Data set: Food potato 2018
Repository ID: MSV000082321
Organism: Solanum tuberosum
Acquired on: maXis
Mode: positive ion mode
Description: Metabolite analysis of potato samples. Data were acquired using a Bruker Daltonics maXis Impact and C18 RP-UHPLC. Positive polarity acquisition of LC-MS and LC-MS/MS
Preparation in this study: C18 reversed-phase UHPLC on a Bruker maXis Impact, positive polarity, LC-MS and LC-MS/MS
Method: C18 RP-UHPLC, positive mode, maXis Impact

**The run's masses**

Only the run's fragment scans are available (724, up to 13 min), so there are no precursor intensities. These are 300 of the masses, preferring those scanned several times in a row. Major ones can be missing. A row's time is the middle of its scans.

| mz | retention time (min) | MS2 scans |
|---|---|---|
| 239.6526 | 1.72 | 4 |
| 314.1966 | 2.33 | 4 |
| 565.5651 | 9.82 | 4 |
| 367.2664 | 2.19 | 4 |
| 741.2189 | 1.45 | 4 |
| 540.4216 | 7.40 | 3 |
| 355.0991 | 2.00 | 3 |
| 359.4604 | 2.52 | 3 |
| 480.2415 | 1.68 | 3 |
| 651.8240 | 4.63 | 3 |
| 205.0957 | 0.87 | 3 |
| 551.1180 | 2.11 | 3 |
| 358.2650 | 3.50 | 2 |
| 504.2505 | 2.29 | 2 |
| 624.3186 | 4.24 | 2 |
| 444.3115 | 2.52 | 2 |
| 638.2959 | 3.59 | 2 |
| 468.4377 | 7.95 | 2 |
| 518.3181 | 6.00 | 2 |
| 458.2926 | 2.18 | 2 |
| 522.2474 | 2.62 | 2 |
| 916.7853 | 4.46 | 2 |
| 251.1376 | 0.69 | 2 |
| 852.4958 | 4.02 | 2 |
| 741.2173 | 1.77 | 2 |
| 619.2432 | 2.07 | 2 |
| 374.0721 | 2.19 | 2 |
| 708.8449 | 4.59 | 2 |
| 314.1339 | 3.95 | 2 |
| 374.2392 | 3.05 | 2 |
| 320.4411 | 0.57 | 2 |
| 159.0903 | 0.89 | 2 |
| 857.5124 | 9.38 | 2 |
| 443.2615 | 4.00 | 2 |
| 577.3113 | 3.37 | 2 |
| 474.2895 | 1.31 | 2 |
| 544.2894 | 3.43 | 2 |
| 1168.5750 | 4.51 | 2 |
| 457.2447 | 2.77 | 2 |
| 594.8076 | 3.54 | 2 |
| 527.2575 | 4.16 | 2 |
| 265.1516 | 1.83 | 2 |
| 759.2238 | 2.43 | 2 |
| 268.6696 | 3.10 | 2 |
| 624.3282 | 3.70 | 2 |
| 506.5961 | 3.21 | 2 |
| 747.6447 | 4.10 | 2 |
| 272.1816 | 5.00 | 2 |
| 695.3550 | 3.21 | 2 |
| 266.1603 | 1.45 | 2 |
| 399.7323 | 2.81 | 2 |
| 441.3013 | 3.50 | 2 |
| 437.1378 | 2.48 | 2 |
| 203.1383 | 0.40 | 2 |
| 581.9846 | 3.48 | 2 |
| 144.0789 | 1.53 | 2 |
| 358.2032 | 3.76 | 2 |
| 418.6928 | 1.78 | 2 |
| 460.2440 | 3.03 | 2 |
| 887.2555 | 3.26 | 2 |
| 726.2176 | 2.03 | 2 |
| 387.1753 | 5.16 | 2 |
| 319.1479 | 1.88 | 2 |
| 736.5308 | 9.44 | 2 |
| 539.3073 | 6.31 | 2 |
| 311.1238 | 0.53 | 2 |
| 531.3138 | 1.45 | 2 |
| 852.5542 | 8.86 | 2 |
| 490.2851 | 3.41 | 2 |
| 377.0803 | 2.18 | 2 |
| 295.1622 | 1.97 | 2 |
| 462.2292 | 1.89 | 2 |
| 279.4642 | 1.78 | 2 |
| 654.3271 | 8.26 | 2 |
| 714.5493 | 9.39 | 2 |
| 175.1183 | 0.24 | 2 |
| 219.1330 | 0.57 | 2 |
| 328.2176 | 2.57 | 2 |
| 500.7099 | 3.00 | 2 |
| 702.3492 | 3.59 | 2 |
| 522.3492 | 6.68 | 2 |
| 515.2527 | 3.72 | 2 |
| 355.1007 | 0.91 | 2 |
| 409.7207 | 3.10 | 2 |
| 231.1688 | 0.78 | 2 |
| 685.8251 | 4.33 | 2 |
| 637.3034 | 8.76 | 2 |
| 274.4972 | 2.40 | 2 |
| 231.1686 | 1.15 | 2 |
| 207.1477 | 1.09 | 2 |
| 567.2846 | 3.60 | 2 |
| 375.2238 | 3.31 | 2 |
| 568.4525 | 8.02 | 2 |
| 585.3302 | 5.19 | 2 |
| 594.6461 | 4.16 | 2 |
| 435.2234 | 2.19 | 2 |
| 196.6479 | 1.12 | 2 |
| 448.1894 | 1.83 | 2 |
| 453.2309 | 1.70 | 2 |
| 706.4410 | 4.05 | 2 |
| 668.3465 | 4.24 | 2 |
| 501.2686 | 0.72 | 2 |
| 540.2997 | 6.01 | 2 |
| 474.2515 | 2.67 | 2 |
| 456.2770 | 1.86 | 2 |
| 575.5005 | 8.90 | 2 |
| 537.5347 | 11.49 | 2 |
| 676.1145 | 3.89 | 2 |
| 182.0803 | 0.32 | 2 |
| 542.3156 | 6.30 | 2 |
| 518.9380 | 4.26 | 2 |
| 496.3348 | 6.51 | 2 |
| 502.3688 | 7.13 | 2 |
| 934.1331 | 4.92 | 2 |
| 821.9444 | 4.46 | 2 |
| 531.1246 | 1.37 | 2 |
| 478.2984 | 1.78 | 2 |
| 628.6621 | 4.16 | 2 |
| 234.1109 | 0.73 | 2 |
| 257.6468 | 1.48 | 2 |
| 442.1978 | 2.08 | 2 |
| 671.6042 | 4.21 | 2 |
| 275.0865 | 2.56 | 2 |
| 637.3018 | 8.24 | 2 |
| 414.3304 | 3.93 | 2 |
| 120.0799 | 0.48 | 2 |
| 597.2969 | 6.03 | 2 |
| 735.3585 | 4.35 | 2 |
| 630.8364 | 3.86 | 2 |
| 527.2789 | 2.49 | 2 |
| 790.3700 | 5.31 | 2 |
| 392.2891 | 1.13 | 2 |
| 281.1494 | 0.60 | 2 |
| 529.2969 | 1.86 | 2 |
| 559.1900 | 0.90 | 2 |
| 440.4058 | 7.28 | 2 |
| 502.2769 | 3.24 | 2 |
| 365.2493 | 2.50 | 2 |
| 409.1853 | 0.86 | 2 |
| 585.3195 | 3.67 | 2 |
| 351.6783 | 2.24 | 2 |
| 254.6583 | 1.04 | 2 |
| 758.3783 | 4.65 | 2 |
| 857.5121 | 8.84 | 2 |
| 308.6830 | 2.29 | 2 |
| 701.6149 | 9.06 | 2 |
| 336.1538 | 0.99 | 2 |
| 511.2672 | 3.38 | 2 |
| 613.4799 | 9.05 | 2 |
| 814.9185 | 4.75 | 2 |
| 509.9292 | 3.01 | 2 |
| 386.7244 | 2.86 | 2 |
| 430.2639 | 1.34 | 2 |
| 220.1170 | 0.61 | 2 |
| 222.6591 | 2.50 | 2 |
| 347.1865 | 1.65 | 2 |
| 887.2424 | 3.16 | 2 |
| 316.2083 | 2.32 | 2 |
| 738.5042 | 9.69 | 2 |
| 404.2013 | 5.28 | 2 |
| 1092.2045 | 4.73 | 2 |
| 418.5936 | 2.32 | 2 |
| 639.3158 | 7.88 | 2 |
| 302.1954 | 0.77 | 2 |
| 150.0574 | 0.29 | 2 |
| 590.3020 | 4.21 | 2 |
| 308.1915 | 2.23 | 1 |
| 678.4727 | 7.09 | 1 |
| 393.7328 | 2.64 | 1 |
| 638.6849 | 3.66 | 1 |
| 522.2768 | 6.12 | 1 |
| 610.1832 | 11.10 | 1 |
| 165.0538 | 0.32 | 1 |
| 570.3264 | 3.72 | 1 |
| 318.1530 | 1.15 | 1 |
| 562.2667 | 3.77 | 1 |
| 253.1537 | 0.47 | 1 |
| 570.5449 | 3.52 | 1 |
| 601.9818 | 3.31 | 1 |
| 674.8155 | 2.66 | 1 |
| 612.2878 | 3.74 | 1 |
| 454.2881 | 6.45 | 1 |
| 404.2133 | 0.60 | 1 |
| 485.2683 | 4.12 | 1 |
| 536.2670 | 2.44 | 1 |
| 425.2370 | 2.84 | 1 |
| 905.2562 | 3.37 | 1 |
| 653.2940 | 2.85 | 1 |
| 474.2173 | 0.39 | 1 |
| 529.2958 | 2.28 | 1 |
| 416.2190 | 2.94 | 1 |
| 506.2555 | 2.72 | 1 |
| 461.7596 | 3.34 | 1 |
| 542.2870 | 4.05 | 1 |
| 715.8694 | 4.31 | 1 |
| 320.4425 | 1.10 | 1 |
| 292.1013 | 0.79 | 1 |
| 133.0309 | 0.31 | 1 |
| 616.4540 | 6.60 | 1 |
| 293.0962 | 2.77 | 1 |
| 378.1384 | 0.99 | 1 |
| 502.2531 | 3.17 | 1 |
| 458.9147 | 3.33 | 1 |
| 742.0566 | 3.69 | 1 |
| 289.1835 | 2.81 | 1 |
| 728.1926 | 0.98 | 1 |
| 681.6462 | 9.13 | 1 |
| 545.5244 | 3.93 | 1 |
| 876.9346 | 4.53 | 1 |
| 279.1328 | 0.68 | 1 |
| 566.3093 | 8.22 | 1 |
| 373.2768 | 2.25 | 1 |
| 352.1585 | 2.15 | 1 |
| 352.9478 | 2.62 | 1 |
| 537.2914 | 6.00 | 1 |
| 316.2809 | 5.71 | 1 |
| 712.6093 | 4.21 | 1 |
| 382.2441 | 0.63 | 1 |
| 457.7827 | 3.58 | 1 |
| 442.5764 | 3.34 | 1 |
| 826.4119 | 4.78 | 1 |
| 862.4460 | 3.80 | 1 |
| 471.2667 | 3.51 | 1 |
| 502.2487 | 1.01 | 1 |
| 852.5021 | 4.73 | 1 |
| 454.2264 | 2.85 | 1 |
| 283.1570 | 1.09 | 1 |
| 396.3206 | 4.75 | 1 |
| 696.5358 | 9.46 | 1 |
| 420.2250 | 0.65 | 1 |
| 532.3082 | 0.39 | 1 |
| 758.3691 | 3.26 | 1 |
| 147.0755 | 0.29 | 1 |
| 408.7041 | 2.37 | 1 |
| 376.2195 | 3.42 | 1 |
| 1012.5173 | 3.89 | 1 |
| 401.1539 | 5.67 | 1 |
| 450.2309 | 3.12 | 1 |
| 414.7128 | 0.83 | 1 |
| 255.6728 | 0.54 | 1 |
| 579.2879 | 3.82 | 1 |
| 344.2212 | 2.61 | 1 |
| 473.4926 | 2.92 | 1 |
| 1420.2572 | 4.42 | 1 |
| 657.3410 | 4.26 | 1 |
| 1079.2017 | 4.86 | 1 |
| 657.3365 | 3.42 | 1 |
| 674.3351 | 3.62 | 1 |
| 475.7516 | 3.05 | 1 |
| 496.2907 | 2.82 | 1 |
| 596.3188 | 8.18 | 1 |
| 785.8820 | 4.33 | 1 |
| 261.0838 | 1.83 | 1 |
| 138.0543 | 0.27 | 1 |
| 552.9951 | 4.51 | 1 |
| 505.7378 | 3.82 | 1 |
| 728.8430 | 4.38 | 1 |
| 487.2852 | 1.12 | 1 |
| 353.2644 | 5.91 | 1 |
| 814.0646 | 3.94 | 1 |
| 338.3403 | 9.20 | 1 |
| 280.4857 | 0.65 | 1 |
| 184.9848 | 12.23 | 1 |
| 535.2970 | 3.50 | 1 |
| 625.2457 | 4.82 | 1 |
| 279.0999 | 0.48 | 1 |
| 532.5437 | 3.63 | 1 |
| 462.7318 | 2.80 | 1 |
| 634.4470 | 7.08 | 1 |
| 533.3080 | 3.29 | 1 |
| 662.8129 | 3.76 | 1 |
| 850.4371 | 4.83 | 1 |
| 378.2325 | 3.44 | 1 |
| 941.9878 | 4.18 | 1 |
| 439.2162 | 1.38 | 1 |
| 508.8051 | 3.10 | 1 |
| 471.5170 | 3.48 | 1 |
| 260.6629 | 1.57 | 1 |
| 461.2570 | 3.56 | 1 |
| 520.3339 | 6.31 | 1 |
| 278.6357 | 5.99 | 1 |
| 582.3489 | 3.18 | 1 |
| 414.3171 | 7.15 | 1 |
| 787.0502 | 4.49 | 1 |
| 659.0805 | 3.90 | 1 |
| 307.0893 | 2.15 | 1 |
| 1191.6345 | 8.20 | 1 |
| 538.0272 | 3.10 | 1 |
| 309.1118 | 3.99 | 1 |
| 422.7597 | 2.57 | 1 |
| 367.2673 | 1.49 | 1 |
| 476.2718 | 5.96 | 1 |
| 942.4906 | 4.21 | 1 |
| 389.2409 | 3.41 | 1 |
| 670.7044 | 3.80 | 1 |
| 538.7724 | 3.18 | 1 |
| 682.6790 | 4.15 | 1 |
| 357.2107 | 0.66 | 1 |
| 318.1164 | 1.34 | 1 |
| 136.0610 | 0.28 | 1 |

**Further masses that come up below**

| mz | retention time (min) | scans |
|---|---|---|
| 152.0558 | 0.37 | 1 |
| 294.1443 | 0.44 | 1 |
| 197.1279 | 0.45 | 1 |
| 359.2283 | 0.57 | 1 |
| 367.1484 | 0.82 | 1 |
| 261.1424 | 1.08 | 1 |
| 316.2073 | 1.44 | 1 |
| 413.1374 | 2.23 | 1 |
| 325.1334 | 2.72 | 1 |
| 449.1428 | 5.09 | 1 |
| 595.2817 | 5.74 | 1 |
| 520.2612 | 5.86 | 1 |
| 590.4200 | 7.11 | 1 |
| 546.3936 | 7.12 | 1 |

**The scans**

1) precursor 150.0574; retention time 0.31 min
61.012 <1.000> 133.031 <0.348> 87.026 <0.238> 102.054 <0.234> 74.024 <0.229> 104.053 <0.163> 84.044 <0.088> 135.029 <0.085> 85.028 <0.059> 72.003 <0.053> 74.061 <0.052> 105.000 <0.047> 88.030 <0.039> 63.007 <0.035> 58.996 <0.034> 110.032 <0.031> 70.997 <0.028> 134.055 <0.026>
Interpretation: Fragments: 133.031 C5H9O2S+, 104.053 C4H10NS+, 102.054 C4H8NO2+, 87.026 C4H7S+, 74.024 C2H4NO2+, 61.012 C2H5S+. [M+H]+ of C5H11NO2S: Methionine, CSCCC(N)C(=O)O. Estimated probability 0.96. Class: Carboxylic acids and derivatives.
Possible structures for C5H11NO2S [M+H]+ (probability): Methionine, CSCCC(N)C(=O)O, p=96%; not listed, p=4%

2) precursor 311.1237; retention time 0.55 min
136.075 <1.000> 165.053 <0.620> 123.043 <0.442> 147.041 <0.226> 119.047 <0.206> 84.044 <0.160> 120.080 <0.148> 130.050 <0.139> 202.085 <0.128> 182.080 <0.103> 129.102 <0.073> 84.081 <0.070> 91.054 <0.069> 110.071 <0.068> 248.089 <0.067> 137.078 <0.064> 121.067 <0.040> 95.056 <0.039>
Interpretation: Fragments: 165.053 C9H9O3+, 123.043 C7H7O2+. Level 3: C14H18N2O6 | [M+H]+ | Glutamyltyrosine or isomer | O=C(CCC(N)C(=O)O)NC(Cc1ccc(O)cc1)C(=O)O

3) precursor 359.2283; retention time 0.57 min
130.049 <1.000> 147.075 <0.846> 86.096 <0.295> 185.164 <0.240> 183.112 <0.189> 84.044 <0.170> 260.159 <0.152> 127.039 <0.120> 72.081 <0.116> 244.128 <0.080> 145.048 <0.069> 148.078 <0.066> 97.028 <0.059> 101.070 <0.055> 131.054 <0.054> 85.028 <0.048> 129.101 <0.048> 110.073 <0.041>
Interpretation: Fragment formulas: 185.164 C10H21N2O+, 147.075 C5H11N2O3+, 130.049 C5H8NO3+, 86.096 C5H12N+. Tentatively Val-Ile-Gln, CCC(C)C(NC(=O)C(N)C(C)C)C(=O)NC(CCC(N)=O)C(=O)O or a related isomer (C16H30N4O5, [M+H]+). Estimated probability 0.50. Class: Polypeptides.

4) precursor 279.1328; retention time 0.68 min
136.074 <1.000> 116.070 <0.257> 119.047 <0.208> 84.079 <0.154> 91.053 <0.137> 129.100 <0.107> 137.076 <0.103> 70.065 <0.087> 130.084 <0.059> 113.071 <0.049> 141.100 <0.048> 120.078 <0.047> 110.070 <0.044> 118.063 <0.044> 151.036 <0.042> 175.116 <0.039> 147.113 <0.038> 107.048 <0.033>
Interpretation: Fragment formulas: 119.047 C8H7O+, 116.070 C5H10NO2+. C14H18N2O4, [M+H]+: tyrosyl-proline or an isomer (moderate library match). NC(Cc1ccc(O)cc1)C(=O)N1CCCC1C(=O)O. (Organic acids and derivatives > Carboxylic acids and derivatives)

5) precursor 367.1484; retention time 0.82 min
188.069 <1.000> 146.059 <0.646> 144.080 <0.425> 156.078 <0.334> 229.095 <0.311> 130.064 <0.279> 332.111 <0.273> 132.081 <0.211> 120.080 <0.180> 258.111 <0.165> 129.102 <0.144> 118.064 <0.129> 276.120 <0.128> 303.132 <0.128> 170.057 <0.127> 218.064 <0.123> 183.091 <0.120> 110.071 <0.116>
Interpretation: Assigned product ions: 188.069 C11H10NO2+, 146.059 C9H8NO+, 144.080 C10H10N+. [M+H]+ of C17H22N2O7. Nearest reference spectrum 1-beta-D-Glucopyranosyl-L-tryptophan, NC(Cc1cn(C2OC(CO)C(O)C(O)C2O)c2ccccc12)C(=O)O; the fit is partial, so an isomer is as likely. (Nucleoside and nucleotide analogues)

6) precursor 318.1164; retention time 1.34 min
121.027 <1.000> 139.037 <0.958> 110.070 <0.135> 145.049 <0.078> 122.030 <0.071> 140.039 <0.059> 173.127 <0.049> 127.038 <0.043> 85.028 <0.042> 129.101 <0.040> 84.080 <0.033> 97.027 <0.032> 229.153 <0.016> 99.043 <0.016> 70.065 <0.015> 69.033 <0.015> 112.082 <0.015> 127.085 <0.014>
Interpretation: Tentatively Benzoic acid + 1O, O-Hex, O=C(O)c1ccc(OC2OC(CO)C(O)C(O)C2O)cc1 or a related isomer (C13H16O8, [M+NH4]+). Estimated probability 0.60. Class: Organooxygen compounds.
Possible structures for C13H16O8 [M+NH4]+ (probability): Benzoic acid + 1O, O-Hex, O=C(O)c1ccc(OC2OC(CO)C(O)C(O)C2O)cc1, p=14%; glucosyl salicylate, O=C(OC1OC(CO)C(O)C(O)C1O)c1ccccc1O, p=4%; 1-(4-Hydroxybenzoyl)glucose, O=C(OC1OC(CO)C(O)C(O)C1O)c1ccc(O)cc1, p=4%; not listed, p=78%

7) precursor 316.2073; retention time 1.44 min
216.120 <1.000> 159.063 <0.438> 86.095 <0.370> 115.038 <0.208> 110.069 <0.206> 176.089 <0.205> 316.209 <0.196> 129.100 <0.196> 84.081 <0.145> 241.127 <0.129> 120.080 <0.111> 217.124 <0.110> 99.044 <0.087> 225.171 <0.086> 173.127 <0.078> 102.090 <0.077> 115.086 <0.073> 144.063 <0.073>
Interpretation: Peaks explained: 216.120 C10H18NO4+, 176.089 C7H14NO4+, 159.063 C7H11O4+, 115.038 C5H7O3+, 86.095 C5H12N+, 84.081 C5H10N+. [M+H]+ of C16H29NO5; best candidate, uncertain: COC(=O)CCC(=O)OCCN1C(C)(C)CC(O)CC1(C)C. Estimated probability 0.58.
Possible structures for C16H29NO5 [M+H]+ (probability): COC(=O)CCC(=O)OCCN1C(C)(C)CC(O)CC1(C)C, p=58%; C=C(CC(=O)OC)OOCCN1C(C)(C)CC(O)CC1(C)C, p=14%; not listed, p=28%

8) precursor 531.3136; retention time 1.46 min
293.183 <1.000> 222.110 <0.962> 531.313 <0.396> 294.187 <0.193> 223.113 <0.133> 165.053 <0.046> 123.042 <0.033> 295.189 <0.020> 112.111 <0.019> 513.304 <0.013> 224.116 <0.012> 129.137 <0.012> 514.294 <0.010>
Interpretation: Assigned product ions: 293.183 C16H25N2O3+, 222.110 C12H16NO3+, 165.053 C9H9O3+. [M+H]+ of C28H42N4O6, probably Kukoamine A, O=C(CCc1ccc(O)c(O)c1)NCCCNCCCCNCCCNC(=O)CCc1ccc(O)c(O)c1. Estimated probability 0.80. Class: Phenols.
Possible structures for C28H42N4O6 [M+H]+ (probability): Kukoamine A, O=C(CCc1ccc(O)c(O)c1)NCCCNCCCCNCCCNC(=O)CCc1ccc(O)c(O)c1, p=80%; Kukoamine B, NCCCN(CCCCNCCCNC(=O)CCc1ccc(O)c(O)c1)C(=O)CCc1ccc(O)c(O)c1, p=14%; not listed, p=6%

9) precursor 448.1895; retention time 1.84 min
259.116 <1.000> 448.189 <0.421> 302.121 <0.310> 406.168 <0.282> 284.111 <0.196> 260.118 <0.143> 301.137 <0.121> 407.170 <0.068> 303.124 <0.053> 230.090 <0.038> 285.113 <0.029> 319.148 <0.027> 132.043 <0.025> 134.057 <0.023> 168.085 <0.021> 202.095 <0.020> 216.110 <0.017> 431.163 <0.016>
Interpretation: [M+H]+ of C19H25N7O6; best candidate, uncertain: NC1=NC2NCC(CNc3ccc(C(=O)NC(CCC(=O)O)C(=O)O)cc3)NC2C(=O)N1. Estimated probability 0.59. Class: Carboxylic acids and derivatives.
Possible structures for C19H25N7O6 [M+H]+ (probability): NC1=NC2NCC(CNc3ccc(C(=O)NC(CCC(=O)O)C(=O)O)cc3)NC2C(=O)N1, p=59%; not listed, p=41%

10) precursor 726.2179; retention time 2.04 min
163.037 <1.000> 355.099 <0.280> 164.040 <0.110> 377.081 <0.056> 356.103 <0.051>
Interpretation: Tentatively Chlorogenic Acid, O=C(C=Cc1ccc(O)c(O)c1)OC1CC(O)(C(=O)O)CC(O)C1O or a related isomer (C16H18O9, [2M+NH4]+). Another ion of the same compound would help confirm this. Estimated probability 0.60.

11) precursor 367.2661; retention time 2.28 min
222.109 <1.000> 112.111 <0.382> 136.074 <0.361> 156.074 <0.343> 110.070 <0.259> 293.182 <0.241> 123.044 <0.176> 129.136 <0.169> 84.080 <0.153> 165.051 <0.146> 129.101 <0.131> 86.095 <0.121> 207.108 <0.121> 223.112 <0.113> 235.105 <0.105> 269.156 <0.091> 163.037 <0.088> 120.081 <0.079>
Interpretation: [M+H]+ of C19H34N4O3, probably NCCCNCCCCNCCCNC(=O)CCc1ccc(O)c(O)c1. Estimated probability 0.72. Class: Phenols. A better scan would help confirm this.
Possible structures for C19H34N4O3 [M+H]+ (probability): NCCCNCCCCNCCCNC(=O)CCc1ccc(O)c(O)c1, p=72%; NCCCNCCCCN(CCCN)C(=O)CCc1ccc(O)c(O)c1, p=4%; not listed, p=24%

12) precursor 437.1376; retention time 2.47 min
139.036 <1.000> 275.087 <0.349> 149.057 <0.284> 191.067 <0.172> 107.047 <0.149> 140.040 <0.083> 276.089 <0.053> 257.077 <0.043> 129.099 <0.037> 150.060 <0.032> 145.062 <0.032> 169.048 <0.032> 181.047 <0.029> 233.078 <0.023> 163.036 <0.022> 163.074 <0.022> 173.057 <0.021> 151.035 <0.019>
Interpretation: Fragment formulas: 275.087 C15H15O5+, 139.036 C7H7O3+. OCC1OC(Oc2cc(O)c3c(c2)OC(c2ccc(O)cc2)C(O)C3)C(O)C(O)C1O or a close isomer (C21H24O10, [M+H]+). Estimated probability 0.95.
Possible structures for C21H24O10 [M+H]+ (probability): OCC1OC(Oc2cc(O)c3c(c2)OC(c2ccc(O)cc2)C(O)C3)C(O)C(O)C1O, p=39%; epiafzelechin 3-o-beta-d-allopyranoside, OCC1OC(OC2Cc3c(O)cc(O)cc3OC2c2ccc(O)cc2)C(O)C(O)C1O, p=7%; OCC1OC(Oc2cc(O)cc3c2CC(O)C(c2ccc(O)cc2)O3)C(O)C(O)C1O, p=4%; OCC1OC(Oc2ccc(C3Oc4cc(O)cc(O)c4CC3O)cc2)C(O)C(O)C1O, p=4%; not listed, p=46%

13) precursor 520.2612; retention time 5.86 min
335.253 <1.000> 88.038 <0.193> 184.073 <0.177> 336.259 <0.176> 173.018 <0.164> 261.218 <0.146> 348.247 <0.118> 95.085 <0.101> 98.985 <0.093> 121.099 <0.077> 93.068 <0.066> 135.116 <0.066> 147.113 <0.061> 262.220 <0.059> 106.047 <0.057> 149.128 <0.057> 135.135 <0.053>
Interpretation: Assigned product ions: 335.253 C21H35O3+, 261.218 C18H29O+, 173.018 C3H10O6P+, 121.099 C9H13+, 95.085 C7H11+, 88.038 C3H6NO2+. Tentatively the lipid LPS 18:3 (C24H42NO9P, [M+H]+). Estimated probability 0.51.

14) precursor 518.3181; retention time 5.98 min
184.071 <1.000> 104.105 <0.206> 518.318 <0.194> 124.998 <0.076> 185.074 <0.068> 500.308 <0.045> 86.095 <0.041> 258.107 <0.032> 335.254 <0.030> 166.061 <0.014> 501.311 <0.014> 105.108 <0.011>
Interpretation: Fragments: 184.071 C5H15NO4P+, 104.105 C5H14NO+. Level 3: LPC 18:3 | C26H48NO7P | [M+H]+.

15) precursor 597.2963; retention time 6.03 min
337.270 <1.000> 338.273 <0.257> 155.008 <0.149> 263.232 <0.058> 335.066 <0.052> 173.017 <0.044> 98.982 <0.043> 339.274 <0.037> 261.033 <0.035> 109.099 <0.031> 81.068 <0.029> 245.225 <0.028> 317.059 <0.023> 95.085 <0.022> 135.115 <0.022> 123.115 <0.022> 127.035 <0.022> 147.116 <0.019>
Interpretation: Assigned ions: 337.270 C21H37O3+, 155.008 C3H8O5P+, 98.982 H4O4P+. Tentatively the lipid LPI 18:2 (C27H49O12P, [M+H]+). Estimated probability 0.67.

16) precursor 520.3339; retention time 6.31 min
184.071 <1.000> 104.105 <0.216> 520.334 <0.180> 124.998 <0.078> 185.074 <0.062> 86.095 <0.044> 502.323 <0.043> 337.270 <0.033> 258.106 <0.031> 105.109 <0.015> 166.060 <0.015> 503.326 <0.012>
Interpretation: Fragments: 184.071 C5H15NO4P+, 104.105 C5H14NO+. Lipid: LPC 18:2 (C26H50NO7P, [M+H]+).

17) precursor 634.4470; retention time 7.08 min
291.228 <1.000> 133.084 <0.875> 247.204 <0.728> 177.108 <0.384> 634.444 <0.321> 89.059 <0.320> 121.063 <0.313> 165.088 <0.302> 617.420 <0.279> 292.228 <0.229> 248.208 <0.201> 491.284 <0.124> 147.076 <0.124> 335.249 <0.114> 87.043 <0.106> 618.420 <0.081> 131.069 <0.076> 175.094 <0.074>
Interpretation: Peaks explained: 291.228 C19H31O2+, 247.204 C17H27O+, 133.084 C6H13O3+. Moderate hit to Nonoxynol-9, CCCCCCCCCc1ccc(OCCOCCOCCOCCOCCOCCOCCOCCOCCO)cc1; C33H60O10 as [M+NH4]+. The formula is firmer than the structure.

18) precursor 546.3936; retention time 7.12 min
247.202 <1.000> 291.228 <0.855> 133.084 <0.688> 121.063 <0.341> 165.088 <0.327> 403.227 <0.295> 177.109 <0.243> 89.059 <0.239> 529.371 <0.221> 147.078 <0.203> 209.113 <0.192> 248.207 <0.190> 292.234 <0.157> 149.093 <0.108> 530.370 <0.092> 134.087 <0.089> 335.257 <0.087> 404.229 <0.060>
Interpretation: Fragments: 291.228 C19H31O2+, 247.202 C17H27O+, 121.063 C8H9O+. Tentatively CCCCCCCCCc1ccc(OCCOCCOCCOCCOCCOCCOCCO)cc1 or a related isomer (C29H52O8, [M+NH4]+). Estimated probability 0.51.
Possible structures for C29H52O8 [M+NH4]+ (probability): CCCCCCCCCc1ccc(OCCOCCOCCOCCOCCOCCOCCO)cc1, p=21%; CCCCCCC(C)(C)c1ccc(OCCOCCOCCOCCOCCOCCOCCO)cc1, p=17%; not listed, p=62%

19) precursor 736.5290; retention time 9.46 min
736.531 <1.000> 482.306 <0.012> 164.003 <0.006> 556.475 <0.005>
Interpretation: Tentatively the lipid HexCer 34:2;O3 (C40H75NO9, [M+Na]+). Another ion of the same compound would help confirm this. Estimated probability 0.91.

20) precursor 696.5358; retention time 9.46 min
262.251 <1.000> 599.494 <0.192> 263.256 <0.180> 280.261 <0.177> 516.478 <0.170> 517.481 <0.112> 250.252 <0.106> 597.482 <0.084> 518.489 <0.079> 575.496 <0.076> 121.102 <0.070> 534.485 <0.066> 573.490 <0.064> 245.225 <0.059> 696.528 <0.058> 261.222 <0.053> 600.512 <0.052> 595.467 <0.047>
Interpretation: Tentatively the lipid HexCer 34:3;O2 (C40H73NO8, [M+H]+). Estimated probability 0.63.

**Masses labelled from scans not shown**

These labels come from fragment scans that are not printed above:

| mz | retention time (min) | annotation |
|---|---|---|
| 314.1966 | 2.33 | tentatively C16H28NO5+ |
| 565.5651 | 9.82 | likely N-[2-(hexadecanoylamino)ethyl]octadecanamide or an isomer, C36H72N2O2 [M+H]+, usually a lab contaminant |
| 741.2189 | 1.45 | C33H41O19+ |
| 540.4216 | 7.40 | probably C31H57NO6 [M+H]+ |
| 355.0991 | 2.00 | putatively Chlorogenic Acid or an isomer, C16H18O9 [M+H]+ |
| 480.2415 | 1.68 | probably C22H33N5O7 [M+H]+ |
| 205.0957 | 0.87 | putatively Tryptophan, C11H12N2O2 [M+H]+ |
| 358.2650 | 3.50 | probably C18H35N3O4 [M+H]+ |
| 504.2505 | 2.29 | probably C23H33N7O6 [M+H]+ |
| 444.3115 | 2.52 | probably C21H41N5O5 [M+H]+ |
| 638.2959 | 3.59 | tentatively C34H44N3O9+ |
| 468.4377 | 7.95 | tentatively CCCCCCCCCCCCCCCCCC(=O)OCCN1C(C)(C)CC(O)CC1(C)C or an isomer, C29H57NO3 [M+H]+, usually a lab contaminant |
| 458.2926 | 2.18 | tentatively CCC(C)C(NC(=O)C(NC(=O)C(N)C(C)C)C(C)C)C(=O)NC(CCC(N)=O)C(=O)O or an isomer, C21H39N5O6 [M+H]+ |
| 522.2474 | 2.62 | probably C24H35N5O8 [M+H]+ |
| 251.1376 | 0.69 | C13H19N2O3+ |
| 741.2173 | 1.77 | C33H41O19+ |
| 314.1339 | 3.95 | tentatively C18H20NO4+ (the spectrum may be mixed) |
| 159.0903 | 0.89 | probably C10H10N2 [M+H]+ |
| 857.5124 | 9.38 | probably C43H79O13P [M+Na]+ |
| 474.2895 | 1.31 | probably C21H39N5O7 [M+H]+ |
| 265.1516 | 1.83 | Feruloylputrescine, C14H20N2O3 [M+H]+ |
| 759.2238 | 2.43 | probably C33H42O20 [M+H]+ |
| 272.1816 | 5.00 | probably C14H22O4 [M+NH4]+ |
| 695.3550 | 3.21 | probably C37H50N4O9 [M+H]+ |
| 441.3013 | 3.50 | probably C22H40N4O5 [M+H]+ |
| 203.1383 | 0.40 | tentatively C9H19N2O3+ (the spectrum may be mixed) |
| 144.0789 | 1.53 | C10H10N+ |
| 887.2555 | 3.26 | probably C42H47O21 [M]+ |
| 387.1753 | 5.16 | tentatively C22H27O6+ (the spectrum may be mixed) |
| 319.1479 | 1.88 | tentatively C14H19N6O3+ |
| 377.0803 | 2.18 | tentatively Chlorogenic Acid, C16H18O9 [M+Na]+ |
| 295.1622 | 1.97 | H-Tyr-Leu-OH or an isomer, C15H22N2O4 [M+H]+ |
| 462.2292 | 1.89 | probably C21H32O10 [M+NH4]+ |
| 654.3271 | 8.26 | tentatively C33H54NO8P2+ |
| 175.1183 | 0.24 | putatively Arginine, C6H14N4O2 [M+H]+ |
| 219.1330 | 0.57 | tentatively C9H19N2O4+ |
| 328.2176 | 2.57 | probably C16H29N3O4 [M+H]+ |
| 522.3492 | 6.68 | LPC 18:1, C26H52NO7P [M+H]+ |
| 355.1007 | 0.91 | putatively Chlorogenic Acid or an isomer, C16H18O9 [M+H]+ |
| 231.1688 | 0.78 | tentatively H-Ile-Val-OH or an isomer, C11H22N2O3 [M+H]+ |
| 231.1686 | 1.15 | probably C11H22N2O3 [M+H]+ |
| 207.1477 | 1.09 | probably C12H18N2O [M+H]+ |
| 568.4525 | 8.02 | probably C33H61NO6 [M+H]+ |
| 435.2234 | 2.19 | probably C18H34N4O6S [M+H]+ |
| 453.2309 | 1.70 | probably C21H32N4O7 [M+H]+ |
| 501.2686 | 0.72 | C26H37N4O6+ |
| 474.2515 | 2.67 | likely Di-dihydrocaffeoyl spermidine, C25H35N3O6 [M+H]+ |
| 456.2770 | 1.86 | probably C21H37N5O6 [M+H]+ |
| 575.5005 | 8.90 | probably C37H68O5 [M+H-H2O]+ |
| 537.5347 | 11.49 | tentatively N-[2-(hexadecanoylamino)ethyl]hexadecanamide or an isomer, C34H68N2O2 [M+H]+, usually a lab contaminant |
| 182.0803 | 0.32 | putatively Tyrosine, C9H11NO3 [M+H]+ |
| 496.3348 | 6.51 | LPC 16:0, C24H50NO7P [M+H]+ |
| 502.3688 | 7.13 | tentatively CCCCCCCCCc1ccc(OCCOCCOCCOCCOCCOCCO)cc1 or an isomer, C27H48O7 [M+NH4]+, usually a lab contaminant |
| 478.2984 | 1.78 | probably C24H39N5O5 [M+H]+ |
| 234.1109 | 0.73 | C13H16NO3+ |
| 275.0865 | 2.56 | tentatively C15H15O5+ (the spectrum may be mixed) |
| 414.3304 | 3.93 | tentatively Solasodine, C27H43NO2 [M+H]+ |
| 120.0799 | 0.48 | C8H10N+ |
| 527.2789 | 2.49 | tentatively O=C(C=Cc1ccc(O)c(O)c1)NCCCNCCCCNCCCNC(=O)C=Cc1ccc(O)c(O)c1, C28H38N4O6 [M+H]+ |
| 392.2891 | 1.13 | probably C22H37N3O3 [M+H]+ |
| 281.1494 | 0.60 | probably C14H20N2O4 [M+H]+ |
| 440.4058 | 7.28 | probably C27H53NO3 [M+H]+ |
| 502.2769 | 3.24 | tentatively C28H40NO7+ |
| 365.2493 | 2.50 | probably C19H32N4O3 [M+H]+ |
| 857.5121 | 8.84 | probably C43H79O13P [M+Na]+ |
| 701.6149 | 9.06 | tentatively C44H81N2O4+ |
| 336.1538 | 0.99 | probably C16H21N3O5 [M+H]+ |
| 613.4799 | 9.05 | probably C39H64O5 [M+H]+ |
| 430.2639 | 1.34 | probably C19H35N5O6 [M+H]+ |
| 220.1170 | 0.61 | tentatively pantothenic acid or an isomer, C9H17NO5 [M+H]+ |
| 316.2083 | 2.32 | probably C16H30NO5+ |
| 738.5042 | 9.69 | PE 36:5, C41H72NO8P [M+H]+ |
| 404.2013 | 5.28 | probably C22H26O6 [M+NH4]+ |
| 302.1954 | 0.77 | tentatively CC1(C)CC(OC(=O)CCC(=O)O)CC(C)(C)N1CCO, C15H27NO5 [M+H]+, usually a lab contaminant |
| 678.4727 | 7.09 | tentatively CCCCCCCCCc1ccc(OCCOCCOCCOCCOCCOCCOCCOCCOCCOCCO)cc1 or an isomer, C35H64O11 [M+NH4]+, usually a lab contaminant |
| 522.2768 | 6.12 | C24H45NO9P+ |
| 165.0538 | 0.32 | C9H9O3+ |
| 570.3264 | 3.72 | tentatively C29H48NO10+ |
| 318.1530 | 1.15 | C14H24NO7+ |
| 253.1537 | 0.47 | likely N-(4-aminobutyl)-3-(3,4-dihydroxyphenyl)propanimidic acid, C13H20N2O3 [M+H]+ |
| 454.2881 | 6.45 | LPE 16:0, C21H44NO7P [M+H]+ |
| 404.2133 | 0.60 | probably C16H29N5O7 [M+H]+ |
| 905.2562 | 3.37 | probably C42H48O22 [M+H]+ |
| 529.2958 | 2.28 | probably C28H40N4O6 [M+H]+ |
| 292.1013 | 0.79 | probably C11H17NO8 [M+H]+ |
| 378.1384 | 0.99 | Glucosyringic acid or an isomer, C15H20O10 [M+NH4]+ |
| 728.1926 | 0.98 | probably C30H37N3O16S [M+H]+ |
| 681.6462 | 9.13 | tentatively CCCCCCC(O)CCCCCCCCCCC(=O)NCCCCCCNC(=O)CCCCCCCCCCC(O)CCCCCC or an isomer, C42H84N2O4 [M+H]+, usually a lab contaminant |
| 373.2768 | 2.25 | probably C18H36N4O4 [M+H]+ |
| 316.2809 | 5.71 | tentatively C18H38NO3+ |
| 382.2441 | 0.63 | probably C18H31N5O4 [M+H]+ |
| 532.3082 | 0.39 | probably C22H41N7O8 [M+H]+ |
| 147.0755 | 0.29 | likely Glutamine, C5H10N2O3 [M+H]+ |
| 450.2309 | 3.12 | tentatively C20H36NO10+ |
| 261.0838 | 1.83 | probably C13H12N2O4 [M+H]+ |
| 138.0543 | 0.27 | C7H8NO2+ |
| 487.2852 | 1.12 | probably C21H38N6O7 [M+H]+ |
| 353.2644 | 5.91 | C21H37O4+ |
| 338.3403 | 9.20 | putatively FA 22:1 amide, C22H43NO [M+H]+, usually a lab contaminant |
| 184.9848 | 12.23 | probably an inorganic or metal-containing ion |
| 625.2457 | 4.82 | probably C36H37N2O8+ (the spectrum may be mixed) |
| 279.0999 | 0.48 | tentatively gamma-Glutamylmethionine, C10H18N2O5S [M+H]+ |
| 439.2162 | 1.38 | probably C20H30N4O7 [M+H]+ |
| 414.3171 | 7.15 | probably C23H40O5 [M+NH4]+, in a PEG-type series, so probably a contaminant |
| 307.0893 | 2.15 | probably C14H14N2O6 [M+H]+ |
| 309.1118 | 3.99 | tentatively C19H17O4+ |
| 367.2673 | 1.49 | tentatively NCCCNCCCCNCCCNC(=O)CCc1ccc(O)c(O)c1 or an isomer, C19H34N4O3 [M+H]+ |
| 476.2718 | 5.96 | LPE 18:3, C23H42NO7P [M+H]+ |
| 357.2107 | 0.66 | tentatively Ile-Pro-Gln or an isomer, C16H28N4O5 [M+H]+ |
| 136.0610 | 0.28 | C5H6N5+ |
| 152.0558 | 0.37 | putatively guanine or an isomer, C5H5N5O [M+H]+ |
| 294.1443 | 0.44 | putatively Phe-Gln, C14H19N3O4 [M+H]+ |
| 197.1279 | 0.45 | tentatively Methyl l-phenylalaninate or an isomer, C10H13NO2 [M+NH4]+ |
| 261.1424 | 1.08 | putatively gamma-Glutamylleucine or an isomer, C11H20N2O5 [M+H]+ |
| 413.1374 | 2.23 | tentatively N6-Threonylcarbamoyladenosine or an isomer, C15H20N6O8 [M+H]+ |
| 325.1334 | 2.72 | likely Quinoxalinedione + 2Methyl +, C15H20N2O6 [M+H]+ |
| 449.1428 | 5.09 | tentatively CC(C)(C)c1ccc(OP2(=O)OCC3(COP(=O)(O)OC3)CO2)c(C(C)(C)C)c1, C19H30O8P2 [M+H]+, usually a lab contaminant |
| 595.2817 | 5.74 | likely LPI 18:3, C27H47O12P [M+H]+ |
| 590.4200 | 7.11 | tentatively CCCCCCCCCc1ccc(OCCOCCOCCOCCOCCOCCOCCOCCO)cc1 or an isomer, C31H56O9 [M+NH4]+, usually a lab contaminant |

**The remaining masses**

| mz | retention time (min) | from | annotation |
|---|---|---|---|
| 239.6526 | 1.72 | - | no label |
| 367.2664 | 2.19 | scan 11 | likely NCCCNCCCCNCCCNC(=O)CCc1ccc(O)c(O)c1, C19H34N4O3 [M+H]+ |
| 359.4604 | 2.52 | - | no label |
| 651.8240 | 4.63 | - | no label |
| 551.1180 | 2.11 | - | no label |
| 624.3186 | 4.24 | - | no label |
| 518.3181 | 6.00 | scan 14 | LPC 18:3, C26H48NO7P [M+H]+ |
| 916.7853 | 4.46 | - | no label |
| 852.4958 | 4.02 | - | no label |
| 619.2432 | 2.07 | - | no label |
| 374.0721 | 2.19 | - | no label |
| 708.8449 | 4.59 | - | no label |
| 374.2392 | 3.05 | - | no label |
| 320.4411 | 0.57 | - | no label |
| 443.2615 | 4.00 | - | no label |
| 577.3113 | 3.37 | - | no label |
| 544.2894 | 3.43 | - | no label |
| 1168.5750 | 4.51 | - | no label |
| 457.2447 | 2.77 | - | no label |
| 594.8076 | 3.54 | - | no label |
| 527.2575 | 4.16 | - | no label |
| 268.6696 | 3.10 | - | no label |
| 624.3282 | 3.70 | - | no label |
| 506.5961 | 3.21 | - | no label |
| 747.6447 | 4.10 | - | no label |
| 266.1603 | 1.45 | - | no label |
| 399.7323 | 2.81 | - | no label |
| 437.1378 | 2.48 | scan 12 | OCC1OC(Oc2cc(O)c3c(c2)OC(c2ccc(O)cc2)C(O)C3)C(O)C(O)C1O or an isomer, C21H24O10 [M+H]+ |
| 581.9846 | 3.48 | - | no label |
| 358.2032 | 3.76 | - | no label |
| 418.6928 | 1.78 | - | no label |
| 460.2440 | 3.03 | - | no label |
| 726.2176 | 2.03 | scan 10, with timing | probably [2M+NH4]+ of the molecule that gives 355.0991 (putatively Chlorogenic Acid or an isomer) |
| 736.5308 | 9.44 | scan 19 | tentatively HexCer 34:2;O3, C40H75NO9 [M+Na]+ |
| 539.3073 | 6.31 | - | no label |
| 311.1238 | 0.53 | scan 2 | tentatively Glutamyltyrosine or an isomer, C14H18N2O6 [M+H]+ |
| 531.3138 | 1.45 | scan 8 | likely Kukoamine A, C28H42N4O6 [M+H]+ |
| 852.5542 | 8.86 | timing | probably [M+NH4]+ of the molecule that gives 857.5121 (C43H79O13P) |
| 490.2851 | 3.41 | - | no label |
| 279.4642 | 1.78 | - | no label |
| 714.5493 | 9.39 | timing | probably [M+H]+ of the molecule that gives 736.5308 (tentatively HexCer 34:2;O3) |
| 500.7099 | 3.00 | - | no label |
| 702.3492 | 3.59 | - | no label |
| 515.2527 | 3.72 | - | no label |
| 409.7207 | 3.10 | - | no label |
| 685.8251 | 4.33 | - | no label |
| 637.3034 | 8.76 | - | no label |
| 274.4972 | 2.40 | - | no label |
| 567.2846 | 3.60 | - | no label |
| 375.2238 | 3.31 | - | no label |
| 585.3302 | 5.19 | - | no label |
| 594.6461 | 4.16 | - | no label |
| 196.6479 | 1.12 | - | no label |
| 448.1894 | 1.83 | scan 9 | tentatively NC1=NC2NCC(CNc3ccc(C(=O)NC(CCC(=O)O)C(=O)O)cc3)NC2C(=O)N1, C19H25N7O6 [M+H]+ |
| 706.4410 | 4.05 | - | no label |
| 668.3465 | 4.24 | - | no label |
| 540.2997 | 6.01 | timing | probably [M+Na]+ of the molecule that gives 518.3181 (LPC 18:3) |
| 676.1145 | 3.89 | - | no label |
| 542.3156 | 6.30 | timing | probably [M+Na]+ of the molecule that gives 520.3339 (LPC 18:2) |
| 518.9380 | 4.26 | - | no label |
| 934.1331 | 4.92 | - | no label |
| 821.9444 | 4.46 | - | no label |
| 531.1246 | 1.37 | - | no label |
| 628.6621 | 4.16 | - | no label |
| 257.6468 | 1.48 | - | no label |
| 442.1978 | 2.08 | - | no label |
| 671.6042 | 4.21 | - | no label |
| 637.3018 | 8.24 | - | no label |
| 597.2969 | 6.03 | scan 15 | tentatively LPI 18:2, C27H49O12P [M+H]+ |
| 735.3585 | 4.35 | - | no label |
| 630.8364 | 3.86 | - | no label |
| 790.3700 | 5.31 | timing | probably [2M+NH4]+ of the molecule that gives 404.2013 (C22H26O6) |
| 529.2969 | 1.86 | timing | probably [2M+H]+ of the molecule that gives 265.1516 (Feruloylputrescine) |
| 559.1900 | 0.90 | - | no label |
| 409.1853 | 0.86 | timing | probably [2M+H]+ of the molecule that gives 205.0957 (putatively Tryptophan) |
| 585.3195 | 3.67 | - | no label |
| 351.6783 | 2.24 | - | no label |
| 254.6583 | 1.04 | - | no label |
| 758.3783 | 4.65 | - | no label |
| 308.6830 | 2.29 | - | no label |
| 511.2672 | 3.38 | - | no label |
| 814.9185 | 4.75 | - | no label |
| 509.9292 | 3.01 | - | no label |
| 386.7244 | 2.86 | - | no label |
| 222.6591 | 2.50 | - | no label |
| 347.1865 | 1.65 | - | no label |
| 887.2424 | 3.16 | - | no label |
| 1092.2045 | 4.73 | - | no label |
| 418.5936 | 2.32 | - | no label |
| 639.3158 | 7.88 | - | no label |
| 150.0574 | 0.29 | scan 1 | Methionine, C5H11NO2S [M+H]+ |
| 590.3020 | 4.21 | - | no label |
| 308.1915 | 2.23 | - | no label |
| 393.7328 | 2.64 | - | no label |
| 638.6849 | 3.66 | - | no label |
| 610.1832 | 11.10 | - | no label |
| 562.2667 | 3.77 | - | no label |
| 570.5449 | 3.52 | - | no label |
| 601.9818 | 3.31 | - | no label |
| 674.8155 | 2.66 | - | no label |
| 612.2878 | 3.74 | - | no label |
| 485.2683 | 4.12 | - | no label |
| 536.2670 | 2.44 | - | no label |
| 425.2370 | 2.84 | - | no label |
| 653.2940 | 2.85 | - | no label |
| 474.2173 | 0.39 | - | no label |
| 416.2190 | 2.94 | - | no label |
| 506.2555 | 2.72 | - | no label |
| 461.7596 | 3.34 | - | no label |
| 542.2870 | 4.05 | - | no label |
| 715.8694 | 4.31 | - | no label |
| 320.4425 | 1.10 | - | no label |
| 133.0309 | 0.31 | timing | probably [M+H-NH3]+ of the molecule that gives 150.0574 (Methionine) |
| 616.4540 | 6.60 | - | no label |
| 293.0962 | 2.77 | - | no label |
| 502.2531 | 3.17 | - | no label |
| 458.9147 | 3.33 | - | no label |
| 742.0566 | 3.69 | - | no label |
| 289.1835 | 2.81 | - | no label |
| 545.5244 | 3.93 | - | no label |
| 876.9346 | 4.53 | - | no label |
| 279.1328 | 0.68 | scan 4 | tentatively tyrosyl-proline or an isomer, C14H18N2O4 [M+H]+ |
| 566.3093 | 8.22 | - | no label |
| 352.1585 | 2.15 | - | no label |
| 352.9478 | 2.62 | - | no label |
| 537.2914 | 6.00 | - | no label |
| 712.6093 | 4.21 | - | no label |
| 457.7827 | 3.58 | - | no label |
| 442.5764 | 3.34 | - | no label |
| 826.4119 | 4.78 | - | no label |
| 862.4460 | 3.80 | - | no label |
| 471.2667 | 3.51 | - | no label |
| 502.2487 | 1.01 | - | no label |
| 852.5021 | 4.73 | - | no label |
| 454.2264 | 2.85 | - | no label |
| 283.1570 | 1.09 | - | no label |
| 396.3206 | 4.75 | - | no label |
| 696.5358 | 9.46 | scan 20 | tentatively HexCer 34:3;O2, C40H73NO8 [M+H]+ |
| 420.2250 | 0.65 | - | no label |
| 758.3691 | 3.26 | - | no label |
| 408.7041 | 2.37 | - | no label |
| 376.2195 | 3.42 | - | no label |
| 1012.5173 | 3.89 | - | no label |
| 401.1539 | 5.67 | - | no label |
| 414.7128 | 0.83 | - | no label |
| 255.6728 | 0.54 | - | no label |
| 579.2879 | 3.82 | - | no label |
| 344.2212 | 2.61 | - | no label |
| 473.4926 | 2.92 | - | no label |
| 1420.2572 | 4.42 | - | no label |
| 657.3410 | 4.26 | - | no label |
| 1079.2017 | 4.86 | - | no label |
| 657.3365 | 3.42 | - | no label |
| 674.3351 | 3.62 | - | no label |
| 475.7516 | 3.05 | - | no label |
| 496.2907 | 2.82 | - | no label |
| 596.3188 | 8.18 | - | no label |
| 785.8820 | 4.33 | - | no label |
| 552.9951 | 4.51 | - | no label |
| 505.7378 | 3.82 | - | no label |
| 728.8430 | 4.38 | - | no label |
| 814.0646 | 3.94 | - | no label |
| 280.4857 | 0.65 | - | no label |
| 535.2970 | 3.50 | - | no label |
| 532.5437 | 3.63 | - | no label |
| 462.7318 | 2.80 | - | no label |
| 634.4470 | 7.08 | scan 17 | tentatively Nonoxynol-9 or an isomer, C33H60O10 [M+NH4]+, usually a lab contaminant |
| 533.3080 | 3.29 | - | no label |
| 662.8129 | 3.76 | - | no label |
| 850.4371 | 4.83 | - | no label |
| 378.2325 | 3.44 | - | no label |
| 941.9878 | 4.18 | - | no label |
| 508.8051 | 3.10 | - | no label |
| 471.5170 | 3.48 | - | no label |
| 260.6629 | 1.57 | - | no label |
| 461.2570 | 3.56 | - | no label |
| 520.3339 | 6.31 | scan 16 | LPC 18:2, C26H50NO7P [M+H]+ |
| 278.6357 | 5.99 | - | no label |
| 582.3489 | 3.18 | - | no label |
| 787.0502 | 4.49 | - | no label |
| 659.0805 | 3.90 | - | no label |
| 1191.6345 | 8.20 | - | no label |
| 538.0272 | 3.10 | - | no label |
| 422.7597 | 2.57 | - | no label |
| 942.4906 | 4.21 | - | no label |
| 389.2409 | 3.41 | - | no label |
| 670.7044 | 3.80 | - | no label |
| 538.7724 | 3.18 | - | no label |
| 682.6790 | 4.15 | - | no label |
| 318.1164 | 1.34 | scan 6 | tentatively Benzoic acid + 1O, O-Hex or an isomer, C13H16O8 [M+NH4]+ |
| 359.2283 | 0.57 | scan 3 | tentatively Val-Ile-Gln or an isomer, C16H30N4O5 [M+H]+ |
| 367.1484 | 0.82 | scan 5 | tentatively 1-beta-D-Glucopyranosyl-L-tryptophan or an isomer, C17H22N2O7 [M+H]+ |
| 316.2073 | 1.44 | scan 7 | tentatively COC(=O)CCC(=O)OCCN1C(C)(C)CC(O)CC1(C)C, C16H29NO5 [M+H]+, usually a lab contaminant |
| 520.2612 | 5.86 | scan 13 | tentatively LPS 18:3, C24H42NO9P [M+H]+ |
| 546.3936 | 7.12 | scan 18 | tentatively CCCCCCCCCc1ccc(OCCOCCOCCOCCOCCOCCOCCO)cc1 or an isomer, C29H52O8 [M+NH4]+, usually a lab contaminant |

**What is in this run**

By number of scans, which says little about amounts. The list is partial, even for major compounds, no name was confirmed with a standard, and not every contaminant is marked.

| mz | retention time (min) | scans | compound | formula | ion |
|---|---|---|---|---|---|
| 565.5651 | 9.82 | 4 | likely N-[2-(hexadecanoylamino)ethyl]octadecanamide or an isomer, usually a lab contaminant | C36H72N2O2 | [M+H]+ |
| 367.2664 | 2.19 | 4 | likely NCCCNCCCCNCCCNC(=O)CCc1ccc(O)c(O)c1 | C19H34N4O3 | [M+H]+ |
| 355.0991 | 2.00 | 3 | putatively Chlorogenic Acid or an isomer | C16H18O9 | [M+H]+ |
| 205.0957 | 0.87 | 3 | putatively Tryptophan | C11H12N2O2 | [M+H]+ |
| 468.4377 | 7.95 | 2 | tentatively CCCCCCCCCCCCCCCCCC(=O)OCCN1C(C)(C)CC(O)CC1(C)C or an isomer, usually a lab contaminant | C29H57NO3 | [M+H]+ |
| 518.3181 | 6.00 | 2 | LPC 18:3 | C26H48NO7P | [M+H]+ |
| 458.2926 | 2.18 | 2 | tentatively CCC(C)C(NC(=O)C(NC(=O)C(N)C(C)C)C(C)C)C(=O)NC(CCC(N)=O)C(=O)O or an isomer | C21H39N5O6 | [M+H]+ |
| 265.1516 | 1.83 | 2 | Feruloylputrescine | C14H20N2O3 | [M+H]+ |
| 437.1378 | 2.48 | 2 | OCC1OC(Oc2cc(O)c3c(c2)OC(c2ccc(O)cc2)C(O)C3)C(O)C(O)C1O or an isomer | C21H24O10 | [M+H]+ |
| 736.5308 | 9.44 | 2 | tentatively HexCer 34:2;O3 | C40H75NO9 | [M+Na]+ |
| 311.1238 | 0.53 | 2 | tentatively Glutamyltyrosine or an isomer | C14H18N2O6 | [M+H]+ |
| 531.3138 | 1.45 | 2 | likely Kukoamine A | C28H42N4O6 | [M+H]+ |
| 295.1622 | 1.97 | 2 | H-Tyr-Leu-OH or an isomer | C15H22N2O4 | [M+H]+ |
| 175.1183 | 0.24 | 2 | putatively Arginine | C6H14N4O2 | [M+H]+ |
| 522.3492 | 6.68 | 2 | LPC 18:1 | C26H52NO7P | [M+H]+ |
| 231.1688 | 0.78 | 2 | tentatively H-Ile-Val-OH or an isomer | C11H22N2O3 | [M+H]+ |
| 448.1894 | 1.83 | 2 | tentatively NC1=NC2NCC(CNc3ccc(C(=O)NC(CCC(=O)O)C(=O)O)cc3)NC2C(=O)N1 | C19H25N7O6 | [M+H]+ |
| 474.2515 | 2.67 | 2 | likely Di-dihydrocaffeoyl spermidine | C25H35N3O6 | [M+H]+ |
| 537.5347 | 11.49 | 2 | tentatively N-[2-(hexadecanoylamino)ethyl]hexadecanamide or an isomer, usually a lab contaminant | C34H68N2O2 | [M+H]+ |
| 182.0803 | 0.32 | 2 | putatively Tyrosine | C9H11NO3 | [M+H]+ |
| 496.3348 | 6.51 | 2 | LPC 16:0 | C24H50NO7P | [M+H]+ |
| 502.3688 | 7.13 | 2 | tentatively CCCCCCCCCc1ccc(OCCOCCOCCOCCOCCOCCO)cc1 or an isomer, usually a lab contaminant | C27H48O7 | [M+NH4]+ |
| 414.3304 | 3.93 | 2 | tentatively Solasodine | C27H43NO2 | [M+H]+ |
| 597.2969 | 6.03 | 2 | tentatively LPI 18:2 | C27H49O12P | [M+H]+ |
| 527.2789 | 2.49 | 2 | tentatively O=C(C=Cc1ccc(O)c(O)c1)NCCCNCCCCNCCCNC(=O)C=Cc1ccc(O)c(O)c1 | C28H38N4O6 | [M+H]+ |
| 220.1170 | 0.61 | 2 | tentatively pantothenic acid or an isomer | C9H17NO5 | [M+H]+ |
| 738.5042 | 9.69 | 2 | PE 36:5 | C41H72NO8P | [M+H]+ |
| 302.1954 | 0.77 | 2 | tentatively CC1(C)CC(OC(=O)CCC(=O)O)CC(C)(C)N1CCO, usually a lab contaminant | C15H27NO5 | [M+H]+ |
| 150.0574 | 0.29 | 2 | Methionine | C5H11NO2S | [M+H]+ |
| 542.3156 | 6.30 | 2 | LPC 18:2 | C26H50NO7P | probably [M+Na]+ |
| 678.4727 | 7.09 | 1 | tentatively CCCCCCCCCc1ccc(OCCOCCOCCOCCOCCOCCOCCOCCOCCOCCO)cc1 or an isomer, usually a lab contaminant | C35H64O11 | [M+NH4]+ |
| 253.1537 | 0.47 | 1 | likely N-(4-aminobutyl)-3-(3,4-dihydroxyphenyl)propanimidic acid | C13H20N2O3 | [M+H]+ |
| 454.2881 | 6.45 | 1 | LPE 16:0 | C21H44NO7P | [M+H]+ |
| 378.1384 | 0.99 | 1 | Glucosyringic acid or an isomer | C15H20O10 | [M+NH4]+ |
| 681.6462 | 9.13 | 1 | tentatively CCCCCCC(O)CCCCCCCCCCC(=O)NCCCCCCNC(=O)CCCCCCCCCCC(O)CCCCCC or an isomer, usually a lab contaminant | C42H84N2O4 | [M+H]+ |
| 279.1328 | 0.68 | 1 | tentatively tyrosyl-proline or an isomer | C14H18N2O4 | [M+H]+ |
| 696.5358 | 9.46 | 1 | tentatively HexCer 34:3;O2 | C40H73NO8 | [M+H]+ |
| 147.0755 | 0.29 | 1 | likely Glutamine | C5H10N2O3 | [M+H]+ |
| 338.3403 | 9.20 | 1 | putatively FA 22:1 amide, usually a lab contaminant | C22H43NO | [M+H]+ |
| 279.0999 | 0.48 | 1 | tentatively gamma-Glutamylmethionine | C10H18N2O5S | [M+H]+ |
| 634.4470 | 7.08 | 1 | tentatively Nonoxynol-9 or an isomer, usually a lab contaminant | C33H60O10 | [M+NH4]+ |
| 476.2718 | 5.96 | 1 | LPE 18:3 | C23H42NO7P | [M+H]+ |
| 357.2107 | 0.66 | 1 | tentatively Ile-Pro-Gln or an isomer | C16H28N4O5 | [M+H]+ |
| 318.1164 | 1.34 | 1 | tentatively Benzoic acid + 1O, O-Hex or an isomer | C13H16O8 | [M+NH4]+ |
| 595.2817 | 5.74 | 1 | likely LPI 18:3 | C27H47O12P | [M+H]+ |
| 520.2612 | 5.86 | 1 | tentatively LPS 18:3 | C24H42NO9P | [M+H]+ |
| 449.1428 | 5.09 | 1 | tentatively CC(C)(C)c1ccc(OP2(=O)OCC3(COP(=O)(O)OC3)CO2)c(C(C)(C)C)c1, usually a lab contaminant | C19H30O8P2 | [M+H]+ |
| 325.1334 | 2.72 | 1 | likely Quinoxalinedione + 2Methyl + | C15H20N2O6 | [M+H]+ |
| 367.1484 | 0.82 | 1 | tentatively 1-beta-D-Glucopyranosyl-L-tryptophan or an isomer | C17H22N2O7 | [M+H]+ |
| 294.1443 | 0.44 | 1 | putatively Phe-Gln | C14H19N3O4 | [M+H]+ |
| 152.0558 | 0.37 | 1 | putatively guanine or an isomer | C5H5N5O | [M+H]+ |
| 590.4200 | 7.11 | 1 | tentatively CCCCCCCCCc1ccc(OCCOCCOCCOCCOCCOCCOCCOCCO)cc1 or an isomer, usually a lab contaminant | C31H56O9 | [M+NH4]+ |
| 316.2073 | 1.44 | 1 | tentatively COC(=O)CCC(=O)OCCN1C(C)(C)CC(O)CC1(C)C, usually a lab contaminant | C16H29NO5 | [M+H]+ |
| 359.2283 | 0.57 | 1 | tentatively Val-Ile-Gln or an isomer | C16H30N4O5 | [M+H]+ |
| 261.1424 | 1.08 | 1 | putatively gamma-Glutamylleucine or an isomer | C11H20N2O5 | [M+H]+ |
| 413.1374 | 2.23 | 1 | tentatively N6-Threonylcarbamoyladenosine or an isomer | C15H20N6O8 | [M+H]+ |
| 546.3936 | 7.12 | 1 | tentatively CCCCCCCCCc1ccc(OCCOCCOCCOCCOCCOCCOCCO)cc1 or an isomer, usually a lab contaminant | C29H52O8 | [M+NH4]+ |
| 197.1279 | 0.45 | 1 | tentatively Methyl l-phenylalaninate or an isomer | C10H13NO2 | [M+NH4]+ |